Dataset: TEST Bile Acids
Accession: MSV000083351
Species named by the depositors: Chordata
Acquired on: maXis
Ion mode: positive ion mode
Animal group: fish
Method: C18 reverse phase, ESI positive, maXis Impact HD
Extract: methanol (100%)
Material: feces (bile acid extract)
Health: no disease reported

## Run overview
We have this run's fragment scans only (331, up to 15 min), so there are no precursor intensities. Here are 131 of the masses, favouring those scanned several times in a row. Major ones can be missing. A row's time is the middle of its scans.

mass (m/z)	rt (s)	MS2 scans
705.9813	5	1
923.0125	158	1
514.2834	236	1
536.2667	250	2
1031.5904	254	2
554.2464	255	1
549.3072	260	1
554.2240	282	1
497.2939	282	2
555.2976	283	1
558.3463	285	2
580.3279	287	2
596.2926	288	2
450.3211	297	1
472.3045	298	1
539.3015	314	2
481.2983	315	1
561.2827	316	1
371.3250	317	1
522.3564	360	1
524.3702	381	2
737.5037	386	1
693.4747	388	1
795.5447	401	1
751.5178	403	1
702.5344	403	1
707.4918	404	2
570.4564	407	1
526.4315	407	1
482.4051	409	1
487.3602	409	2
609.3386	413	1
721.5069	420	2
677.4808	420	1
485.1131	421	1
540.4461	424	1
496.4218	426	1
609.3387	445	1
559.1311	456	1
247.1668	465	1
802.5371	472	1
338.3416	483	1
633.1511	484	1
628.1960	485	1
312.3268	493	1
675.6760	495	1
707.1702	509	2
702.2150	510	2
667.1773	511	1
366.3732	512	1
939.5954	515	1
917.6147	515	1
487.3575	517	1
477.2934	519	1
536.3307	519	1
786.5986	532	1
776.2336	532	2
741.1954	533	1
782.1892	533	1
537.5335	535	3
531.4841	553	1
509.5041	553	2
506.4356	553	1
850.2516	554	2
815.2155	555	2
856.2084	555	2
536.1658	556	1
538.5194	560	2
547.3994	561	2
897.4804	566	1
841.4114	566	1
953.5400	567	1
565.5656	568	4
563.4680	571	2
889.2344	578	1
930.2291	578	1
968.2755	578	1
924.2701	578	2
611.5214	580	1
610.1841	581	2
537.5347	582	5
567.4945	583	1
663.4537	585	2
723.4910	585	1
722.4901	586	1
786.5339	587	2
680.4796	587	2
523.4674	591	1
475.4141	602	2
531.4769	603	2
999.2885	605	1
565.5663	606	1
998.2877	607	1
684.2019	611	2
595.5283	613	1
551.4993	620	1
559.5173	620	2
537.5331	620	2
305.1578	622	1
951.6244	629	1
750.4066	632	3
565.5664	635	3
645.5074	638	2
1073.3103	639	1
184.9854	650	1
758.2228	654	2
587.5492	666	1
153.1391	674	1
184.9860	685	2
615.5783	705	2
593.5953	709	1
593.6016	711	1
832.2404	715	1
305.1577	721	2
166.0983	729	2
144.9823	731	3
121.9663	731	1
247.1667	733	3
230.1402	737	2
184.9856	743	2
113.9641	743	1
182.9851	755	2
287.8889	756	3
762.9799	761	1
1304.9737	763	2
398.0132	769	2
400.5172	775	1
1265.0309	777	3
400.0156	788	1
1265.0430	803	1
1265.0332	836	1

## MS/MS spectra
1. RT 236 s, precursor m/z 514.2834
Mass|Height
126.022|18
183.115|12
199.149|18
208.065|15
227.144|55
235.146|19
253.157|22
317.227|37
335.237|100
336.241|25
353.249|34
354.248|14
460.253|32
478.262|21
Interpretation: [M+H]+ of C26H43NO7S; best candidate, uncertain: 7-oxo-taurodeoxycholate, CC(CCC(=O)NCCS(=O)(=O)O)C1CCC2C3C(=O)CC4CC(O)CCC4(C)C3CC(O)C12C. Confidence 0.69. Class: Steroids and steroid derivatives.
Ranked candidates for C26H43NO7S [M+H]+:
7-oxo-taurodeoxycholate, CC(CCC(=O)NCCS(=O)(=O)O)C1CCC2C3C(=O)CC4CC(O)CCC4(C)C3CC(O)C12C 0.69
other 0.31
Peak formulas, by exact mass:
478.262 = C26H40NO5S+ (loss of 2 H2O)
460.253 = C26H38NO4S+ (loss of 3 H2O)
354.248 = C16H36NO7+
335.237 = C24H31O+
317.227 = C24H29+
126.022 = C2H8NO3S+

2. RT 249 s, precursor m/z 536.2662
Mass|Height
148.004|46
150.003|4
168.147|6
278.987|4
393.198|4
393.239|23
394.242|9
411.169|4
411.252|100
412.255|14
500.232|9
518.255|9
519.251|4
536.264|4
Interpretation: [M+Na]+ of C26H43NO7S; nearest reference CC(CCC(=O)NCCS(=O)(=O)O)C1CCC2C3C(O)CC4CC(=O)CCC4(C)C3CC(O)C12C, or a close isomer.
Peak formulas, by exact mass:
536.264 = C26H43NNaO7S+ precursor
518.255 = C26H41NNaO6S+ (loss of H2O)
411.252 = C21H40NaO4S+
150.003 = C3H4NO6+

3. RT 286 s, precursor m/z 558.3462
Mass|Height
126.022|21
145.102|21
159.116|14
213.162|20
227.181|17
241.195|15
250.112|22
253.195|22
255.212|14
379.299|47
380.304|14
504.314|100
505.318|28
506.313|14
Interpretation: Level 3: related to the [M+H]+ ion of a known compound, CC(CCC(=O)NCCS(=O)(=O)O)C1C(O)CC2C3C(O)CC4CC(O)CCC4(C)C3CCC21C, with +C3H6 (+42.0470 Da). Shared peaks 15, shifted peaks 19. Likely C29H51NO7S, observed as [M+H]+. The link is tentative.
Peak formulas, by exact mass:
506.313 = C25H48NO7S+ (loss of C4H4)
504.314 = C29H46NO4S+ (loss of 3 H2O)
379.299 = C27H39O+
253.195 = C19H25+
241.195 = C18H25+
159.116 = C12H15+
145.102 = C11H13+
126.022 = C2H8NO3S+

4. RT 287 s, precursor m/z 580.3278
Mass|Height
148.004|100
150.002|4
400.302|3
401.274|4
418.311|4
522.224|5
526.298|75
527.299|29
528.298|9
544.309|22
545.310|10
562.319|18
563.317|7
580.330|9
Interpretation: Comes out with scan 3, and the two masses fit one molecule, C29H51NO7S, as [M+H]+ there and [M+Na]+ here. The ion is then C29H51NNaO7S+.
Peak formulas, by exact mass:
580.330 = C29H51NNaO7S+ precursor
562.319 = C29H49NNaO6S+ (loss of H2O)
150.002 = C3H4NO6+
148.004 = C2H7NNaO3S+

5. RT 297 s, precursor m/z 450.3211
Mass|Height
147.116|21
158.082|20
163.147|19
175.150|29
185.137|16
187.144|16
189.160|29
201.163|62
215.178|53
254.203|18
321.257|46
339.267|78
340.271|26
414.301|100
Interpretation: [M+H]+ of C26H43NO5, probably Glycoursodeoxycholic acid, CC(CCC(=O)NCC(=O)O)C1CCC2C3C(O)CC4CC(O)CCC4(C)C3CCC12C. Confidence 0.81. Class: Steroids and steroid derivatives.
Ranked candidates for C26H43NO5 [M+H]+:
Glycoursodeoxycholic acid, CC(CCC(=O)NCC(=O)O)C1CCC2C3C(O)CC4CC(O)CCC4(C)C3CCC12C 0.81
glycodeoxycholic acid, CC(CCC(=O)NCC(=O)O)C1CCC2C3CCC4CC(O)CCC4(C)C3CC(O)C12C 0.03
other 0.16
Peak formulas, by exact mass:
414.301 = C26H40NO3+ (loss of 2 H2O)
339.267 = C24H35O+
321.257 = C24H33+
254.203 = C19H26+•
215.178 = C16H23+
201.163 = C15H21+
163.147 = C12H19+
147.116 = C11H15+

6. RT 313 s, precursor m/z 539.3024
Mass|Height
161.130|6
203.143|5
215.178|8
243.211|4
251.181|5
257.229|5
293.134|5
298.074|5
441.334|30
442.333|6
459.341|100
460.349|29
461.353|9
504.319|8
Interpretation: Likely formula C27H48O7S ([M+Na]+, ion C27H48NaO7S+).

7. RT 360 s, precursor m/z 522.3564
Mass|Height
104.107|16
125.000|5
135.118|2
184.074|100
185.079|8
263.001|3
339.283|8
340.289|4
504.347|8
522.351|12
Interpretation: Lipid: LPC 18:1 (C26H52NO7P, [M+H]+).
Peak formulas, by exact mass:
522.351 = C26H53NO7P+ precursor
184.074 = C5H15NO4P+
125.000 = C2H6O4P+
104.107 = C5H14NO+

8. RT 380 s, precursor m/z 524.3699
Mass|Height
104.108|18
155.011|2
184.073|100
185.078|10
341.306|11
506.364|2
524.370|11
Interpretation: Lipid: LPC 18:0 (C26H54NO7P, [M+H]+).
Peak formulas, by exact mass:
524.370 = C26H55NO7P+ precursor
341.306 = C24H39N+•
184.073 = C5H15NO4P+

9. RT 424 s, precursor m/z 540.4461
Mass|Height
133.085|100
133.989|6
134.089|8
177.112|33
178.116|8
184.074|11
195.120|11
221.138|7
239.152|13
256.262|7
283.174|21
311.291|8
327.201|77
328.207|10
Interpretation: Likely formula C28H58O8 ([M+NH4]+, ion C28H62NO8+). Confidence 0.82. Class: Organooxygen compounds.
Ranked candidates for C28H58O8 [M+NH4]+:
CCCCCCCCCCCCCCOCCOCCOCCOCCOCCOCCOCCO 0.51
CCCCCCCCCCCCC(C)OCCOCCOCCOCCOCCOCCOCCO (in silico) 0.03
other 0.46
Peak formulas, by exact mass:
327.201 = C14H31O8+
283.174 = C12H27O7+
256.262 = C16H34NO+
239.152 = C13H21NO3+•

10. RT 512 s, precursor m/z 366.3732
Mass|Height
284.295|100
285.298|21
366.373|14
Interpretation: [M+H]+ of C24H47NO; a weak lead is N-cyclohexyloctadecanamide, CCCCCCCCCCCCCCCCCC(=O)NC1CCCCC1 or something close to it. Confidence 0.51.
Peak formulas, by exact mass:
366.373 = C24H48NO+ precursor
284.295 = C18H38NO+ (loss of C6H10)

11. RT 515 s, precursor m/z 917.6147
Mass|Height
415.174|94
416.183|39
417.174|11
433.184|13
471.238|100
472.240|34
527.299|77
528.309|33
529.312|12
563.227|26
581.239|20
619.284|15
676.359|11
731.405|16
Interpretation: [M+H]+ of C56H84O10; best candidate, uncertain: CC(C)(C)c1cc(CCC(=O)OCC(CO)(COC(=O)CCc2cc(C(C)(C)C)c(O)c(C(C)(C)C)c2)COC(=O)CCc2cc(C(C)(C)C)c(O)c(C(C)(C)C)c2)cc(C(C)(C)C)c1O. A better scan would help confirm this. Confidence 0.60.
Ranked candidates for C56H84O10 [M+H]+:
CC(C)(C)c1cc(CCC(=O)OCC(CO)(COC(=O)CCc2cc(C(C)(C)C)c(O)c(C(C)(C)C)c2)COC(=O)CCc2cc(C(C)(C)C)c(O)c(C(C)(C)C)c2)cc(C(C)(C)C)c1O 0.60
other 0.40
Peak formulas, by exact mass:
676.359 = C40H52O9+•
581.239 = C32H37O10+
563.227 = C32H35O9+
528.309 = C31H44O7+•
527.299 = C31H43O7+
471.238 = C27H35O7+
433.184 = C23H29O8+
417.174 = C19H29O10+
416.183 = C23H28O7+•
415.174 = C23H27O7+

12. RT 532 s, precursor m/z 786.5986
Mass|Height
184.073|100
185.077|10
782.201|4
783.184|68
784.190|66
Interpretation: PC 36:2, C44H84NO8P, [M+H]+; phosphatidylcholine by its class-specific fragments.
Peak formulas, by exact mass:
184.073 = C5H15NO4P+

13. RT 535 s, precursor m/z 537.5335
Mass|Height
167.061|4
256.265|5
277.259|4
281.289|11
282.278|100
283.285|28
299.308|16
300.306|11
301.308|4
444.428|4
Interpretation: Likely formula C34H68N2O2 ([M+H]+, ion C34H69N2O2+). A better scan would help confirm this. Confidence 0.82.
Ranked candidates for C34H68N2O2 [M+H]+:
N-[2-(hexadecanoylamino)ethyl]hexadecanamide, CCCCCCCCCCCCCCCC(=O)NCCNC(=O)CCCCCCCCCCCCCCC 0.37
2-hexyl-N-[2-(2-hexyldecanoylamino)ethyl]decanamide, CCCCCCCCC(CCCCCC)C(=O)NCCNC(=O)C(CCCCCC)CCCCCCCC 0.03
other 0.60
Peak formulas, by exact mass:
282.278 = C18H36NO+

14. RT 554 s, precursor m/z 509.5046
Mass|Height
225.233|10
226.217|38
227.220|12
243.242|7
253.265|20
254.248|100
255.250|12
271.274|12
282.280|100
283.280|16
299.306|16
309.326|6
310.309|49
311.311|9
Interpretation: Likely formula C32H64N2O2 ([M+H]+, ion C32H65N2O2+). Confidence 0.95. Class: Fatty Acyls.
Ranked candidates for C32H64N2O2 [M+H]+:
N-[2-(tetradecanoylamino)ethyl]hexadecanamide, CCCCCCCCCCCCCCCC(=O)NCCNC(=O)CCCCCCCCCCCCC 0.50
other 0.50
Peak formulas, by exact mass:
310.309 = C20H40NO+
309.326 = C20H41N2+
299.306 = C18H39N2O+
282.280 = C18H36NO+
271.274 = C16H35N2O+
254.248 = C16H32NO+
243.242 = C14H31N2O+
226.217 = C14H28NO+

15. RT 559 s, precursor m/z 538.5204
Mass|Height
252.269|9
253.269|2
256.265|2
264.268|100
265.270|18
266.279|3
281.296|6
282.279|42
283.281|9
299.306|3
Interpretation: ceramide; Cer 18:1;O2/16:0; C34H67NO3; [M+H]+.
Peak formulas, by exact mass:
282.279 = C18H36NO+
264.268 = C18H34N+
252.269 = C17H34N+

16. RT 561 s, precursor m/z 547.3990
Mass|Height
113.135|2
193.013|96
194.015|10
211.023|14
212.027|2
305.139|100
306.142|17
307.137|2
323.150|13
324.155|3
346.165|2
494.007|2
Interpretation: Likely formula C33H54O6 ([M+H]+, ion C33H55O6+). Confidence 0.98. Class: Benzene and substituted derivatives.
Ranked candidates for C33H54O6 [M+H]+:
Tris(2-ethylhexyl)trimellitate, CCCCC(CC)COC(=O)c1ccc(C(=O)OCC(CC)CCCC)c(C(=O)OCC(CC)CCCC)c1 0.27
trioctyl benzene-1,2,4-tricarboxylate, CCCCCCCCOC(=O)c1ccc(C(=O)OCCCCCCCC)c(C(=O)OCCCCCCCC)c1 0.19
tris(6-methylheptyl) benzene-1,2,4-tricarboxylate, CC(C)CCCCCOC(=O)c1ccc(C(=O)OCCCCCC(C)C)c(C(=O)OCCCCCC(C)C)c1 0.05
trioctan-2-yl benzene-1,2,4-tricarboxylate, CCCCCCC(C)OC(=O)c1ccc(C(=O)OC(C)CCCCCC)c(C(=O)OC(C)CCCCCC)c1 0.04
other 0.45
Peak formulas, by exact mass:
305.139 = C17H21O5+
211.023 = C9H7O6+
193.013 = C9H5O5+

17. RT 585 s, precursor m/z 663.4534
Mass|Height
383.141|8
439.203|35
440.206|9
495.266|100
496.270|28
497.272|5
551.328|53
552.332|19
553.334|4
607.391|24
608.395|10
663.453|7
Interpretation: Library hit: Tris(2,4-di-tert-butylphenyl)phosphate; C42H63O4P; [M+H]+; c1(OP(=O)(Oc2ccc(C(C)(C)C)cc2C(C)(C)C)Oc2ccc(C(C)(C)C)cc2C(C)(C)C)ccc(C(C)(C)C)cc1C(C)(C)C. Class: Organic phosphoric acids and derivatives.
Peak formulas, by exact mass:
663.453 = C42H64O4P+ precursor
607.391 = C38H56O4P+ (loss of C4H8)
551.328 = C34H48O4P+
495.266 = C30H40O4P+
439.203 = C26H32O4P+
383.141 = C22H24O4P+

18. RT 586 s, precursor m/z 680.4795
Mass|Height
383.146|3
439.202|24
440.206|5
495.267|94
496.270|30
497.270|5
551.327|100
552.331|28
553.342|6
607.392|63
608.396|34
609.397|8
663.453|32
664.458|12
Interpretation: Elutes with scan 17, and together they fit one molecule, C42H63O4P, as [M+H]+ there and [M+NH4]+ here. [M+NH4]+ of C42H63O4P, probably Tris(2,4-di-tert-butylphenyl)phosphate, CC(C)(C)c1ccc(OP(=O)(Oc2ccc(C(C)(C)C)cc2C(C)(C)C)Oc2ccc(C(C)(C)C)cc2C(C)(C)C)c(C(C)(C)C)c1. Confidence 0.80. Class: Organic phosphoric acids and derivatives.
Ranked candidates for C42H63O4P [M+NH4]+:
Tris(2,4-di-tert-butylphenyl)phosphate, CC(C)(C)c1ccc(OP(=O)(Oc2ccc(C(C)(C)C)cc2C(C)(C)C)Oc2ccc(C(C)(C)C)cc2C(C)(C)C)c(C(C)(C)C)c1 0.80
other 0.20
Peak formulas, by exact mass:
663.453 = C42H64O4P+ (loss of NH3)
608.396 = C38H57O4P+•
607.392 = C38H56O4P+ (loss of C4H11N)
553.342 = C34H50O4P+
551.327 = C34H48O4P+
495.267 = C30H40O4P+
439.202 = C26H32O4P+

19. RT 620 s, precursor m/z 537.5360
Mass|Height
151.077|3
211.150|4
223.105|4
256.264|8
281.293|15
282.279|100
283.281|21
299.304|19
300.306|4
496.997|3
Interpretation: [M+H]+ of C34H68N2O2; a weak lead is N-[2-(hexadecanoylamino)ethyl]hexadecanamide, CCCCCCCCCCCCCCCC(=O)NCCNC(=O)CCCCCCCCCCCCCCC or something close to it. Confidence 0.66. Class: Fatty Acyls. A better scan would help confirm this.
Peak formulas, by exact mass:
299.304 = C18H39N2O+
282.279 = C18H36NO+

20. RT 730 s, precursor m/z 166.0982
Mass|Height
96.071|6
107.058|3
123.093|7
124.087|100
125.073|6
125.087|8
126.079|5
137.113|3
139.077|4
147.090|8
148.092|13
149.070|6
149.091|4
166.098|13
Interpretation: Likely formula C8H11N3O ([M+H]+, ion C8H12N3O+). A better scan would help confirm this. Confidence 0.78.
Peak formulas, by exact mass:
166.098 = C8H12N3O+ precursor
149.070 = C8H9N2O+ (loss of NH3)
124.087 = C6H10N3+ (loss of C2H2O)

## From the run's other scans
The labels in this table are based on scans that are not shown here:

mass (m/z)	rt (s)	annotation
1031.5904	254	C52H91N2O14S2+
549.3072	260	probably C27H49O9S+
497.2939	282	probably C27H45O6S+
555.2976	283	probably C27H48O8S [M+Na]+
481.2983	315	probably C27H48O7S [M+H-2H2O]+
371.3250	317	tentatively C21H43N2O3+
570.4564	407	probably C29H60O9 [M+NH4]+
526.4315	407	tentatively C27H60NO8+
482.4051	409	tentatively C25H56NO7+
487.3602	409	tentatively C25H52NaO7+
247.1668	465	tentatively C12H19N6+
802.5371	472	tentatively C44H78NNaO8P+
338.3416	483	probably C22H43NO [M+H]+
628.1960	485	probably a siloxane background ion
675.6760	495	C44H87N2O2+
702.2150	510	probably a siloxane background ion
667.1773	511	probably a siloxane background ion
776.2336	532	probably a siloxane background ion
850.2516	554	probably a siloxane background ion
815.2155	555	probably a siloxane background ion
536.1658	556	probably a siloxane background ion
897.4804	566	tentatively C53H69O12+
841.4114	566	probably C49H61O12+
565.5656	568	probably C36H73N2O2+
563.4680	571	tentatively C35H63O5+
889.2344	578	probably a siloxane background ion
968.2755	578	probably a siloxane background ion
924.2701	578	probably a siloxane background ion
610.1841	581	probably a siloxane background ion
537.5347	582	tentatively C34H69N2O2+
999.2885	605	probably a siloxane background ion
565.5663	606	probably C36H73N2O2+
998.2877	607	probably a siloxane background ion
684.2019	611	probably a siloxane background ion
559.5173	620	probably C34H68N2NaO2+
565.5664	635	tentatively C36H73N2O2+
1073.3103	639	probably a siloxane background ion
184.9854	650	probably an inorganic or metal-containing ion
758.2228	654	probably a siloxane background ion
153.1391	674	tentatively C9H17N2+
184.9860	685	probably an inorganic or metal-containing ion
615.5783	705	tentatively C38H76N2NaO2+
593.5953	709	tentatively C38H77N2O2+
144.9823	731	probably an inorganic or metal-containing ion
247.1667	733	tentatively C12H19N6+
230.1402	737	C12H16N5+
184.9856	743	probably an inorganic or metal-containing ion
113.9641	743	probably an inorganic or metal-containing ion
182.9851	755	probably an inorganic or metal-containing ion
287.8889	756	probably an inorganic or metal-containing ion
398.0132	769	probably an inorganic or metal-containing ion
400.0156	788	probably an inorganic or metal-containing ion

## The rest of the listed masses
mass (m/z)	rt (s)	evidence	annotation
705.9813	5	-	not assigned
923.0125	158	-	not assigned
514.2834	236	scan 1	tentatively 7-oxo-taurodeoxycholate, C26H43NO7S [M+H]+
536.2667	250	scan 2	tentatively CC(CCC(=O)NCCS(=O)(=O)O)C1CCC2C3C(O)CC4CC(=O)CCC4(C)C3CC(O)C12C or an isomer, C26H43NO7S [M+Na]+
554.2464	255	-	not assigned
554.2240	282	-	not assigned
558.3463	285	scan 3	probably C29H51NO7S [M+H]+
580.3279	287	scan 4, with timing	probably [M+Na]+ of the molecule that gives 558.3463 (C29H51NO7S)
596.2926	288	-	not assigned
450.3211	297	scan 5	likely Glycoursodeoxycholic acid, C26H43NO5 [M+H]+
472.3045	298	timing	probably [M+Na]+ of the molecule that gives 450.3211 (likely Glycoursodeoxycholic acid)
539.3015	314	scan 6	probably C27H48O7S [M+Na]+
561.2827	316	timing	probably [M+2Na-H]+ of the molecule that gives 539.3015 (C27H48O7S)
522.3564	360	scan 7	LPC 18:1, C26H52NO7P [M+H]+
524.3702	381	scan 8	LPC 18:0, C26H54NO7P [M+H]+
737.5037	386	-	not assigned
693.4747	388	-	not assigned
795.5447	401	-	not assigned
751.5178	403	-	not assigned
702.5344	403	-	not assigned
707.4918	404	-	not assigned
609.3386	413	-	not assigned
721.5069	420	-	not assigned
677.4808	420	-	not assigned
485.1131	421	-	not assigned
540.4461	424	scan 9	probably C28H58O8 [M+NH4]+
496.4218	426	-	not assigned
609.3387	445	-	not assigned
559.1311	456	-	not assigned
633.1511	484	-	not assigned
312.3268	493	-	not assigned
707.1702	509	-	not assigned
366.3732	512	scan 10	tentatively N-cyclohexyloctadecanamide or an isomer, C24H47NO [M+H]+, usually a lab contaminant
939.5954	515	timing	probably [M+Na]+ of the molecule that gives 917.6147 (C56H84O10), usually a lab contaminant
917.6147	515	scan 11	tentatively CC(C)(C)c1cc(CCC(=O)OCC(CO)(COC(=O)CCc2cc(C(C)(C)C)c(O)c(C(C)(C)C)c2)COC(=O)CCc2cc(C(C)(C)C)c(O)c(C(C)(C)C)c2)cc(C(C)(C)C)c1O, C56H84O10 [M+H]+, usually a lab contaminant
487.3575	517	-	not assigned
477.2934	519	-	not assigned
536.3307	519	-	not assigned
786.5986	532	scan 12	PC 36:2, C44H84NO8P [M+H]+
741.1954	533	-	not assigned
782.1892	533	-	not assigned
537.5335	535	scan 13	probably C34H68N2O2 [M+H]+
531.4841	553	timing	probably [M+Na]+ of the molecule that gives 509.5041 (C32H64N2O2)
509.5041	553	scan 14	probably C32H64N2O2 [M+H]+
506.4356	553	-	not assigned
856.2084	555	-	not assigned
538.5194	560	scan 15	Cer 18:1;O2/16:0, C34H67NO3 [M+H]+
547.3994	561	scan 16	probably C33H54O6 [M+H]+
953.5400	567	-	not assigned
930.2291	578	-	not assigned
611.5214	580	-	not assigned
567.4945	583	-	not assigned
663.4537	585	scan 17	putatively Tris(2,4-di-tert-butylphenyl)phosphate, C42H63O4P [M+H]+, usually a lab contaminant
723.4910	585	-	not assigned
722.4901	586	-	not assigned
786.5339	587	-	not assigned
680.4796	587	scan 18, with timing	probably [M+NH4]+ of the molecule that gives 663.4537 (putatively Tris(2,4-di-tert-butylphenyl)phosphate), usually a lab contaminant
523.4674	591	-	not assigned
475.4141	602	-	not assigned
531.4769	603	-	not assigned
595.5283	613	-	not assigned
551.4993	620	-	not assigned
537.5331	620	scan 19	tentatively N-[2-(hexadecanoylamino)ethyl]hexadecanamide or an isomer, C34H68N2O2 [M+H]+, usually a lab contaminant
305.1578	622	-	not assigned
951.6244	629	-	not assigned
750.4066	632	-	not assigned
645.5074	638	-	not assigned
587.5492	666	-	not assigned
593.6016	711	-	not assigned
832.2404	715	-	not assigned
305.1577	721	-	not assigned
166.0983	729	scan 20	probably C8H11N3O [M+H]+
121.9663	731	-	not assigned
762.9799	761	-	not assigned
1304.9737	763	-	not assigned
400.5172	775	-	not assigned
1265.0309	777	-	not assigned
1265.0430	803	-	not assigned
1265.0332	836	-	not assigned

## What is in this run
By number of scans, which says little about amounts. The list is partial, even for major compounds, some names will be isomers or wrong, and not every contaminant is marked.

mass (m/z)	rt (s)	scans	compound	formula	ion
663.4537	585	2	putatively Tris(2,4-di-tert-butylphenyl)phosphate, usually a lab contaminant	C42H63O4P	[M+H]+
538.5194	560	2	Cer 18:1;O2/16:0	C34H67NO3	[M+H]+
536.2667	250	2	tentatively CC(CCC(=O)NCCS(=O)(=O)O)C1CCC2C3C(O)CC4CC(=O)CCC4(C)C3CC(O)C12C or an isomer	C26H43NO7S	[M+Na]+
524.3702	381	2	LPC 18:0	C26H54NO7P	[M+H]+
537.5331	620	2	tentatively N-[2-(hexadecanoylamino)ethyl]hexadecanamide or an isomer, usually a lab contaminant	C34H68N2O2	[M+H]+
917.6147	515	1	tentatively CC(C)(C)c1cc(CCC(=O)OCC(CO)(COC(=O)CCc2cc(C(C)(C)C)c(O)c(C(C)(C)C)c2)COC(=O)CCc2cc(C(C)(C)C)c(O)c(C(C)(C)C)c2)cc(C(C)(C)C)c1O, usually a lab contaminant	C56H84O10	[M+H]+
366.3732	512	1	tentatively N-cyclohexyloctadecanamide or an isomer, usually a lab contaminant	C24H47NO	[M+H]+
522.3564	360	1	LPC 18:1	C26H52NO7P	[M+H]+
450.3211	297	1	likely Glycoursodeoxycholic acid	C26H43NO5	[M+H]+
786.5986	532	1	PC 36:2	C44H84NO8P	[M+H]+
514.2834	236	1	tentatively 7-oxo-taurodeoxycholate	C26H43NO7S	[M+H]+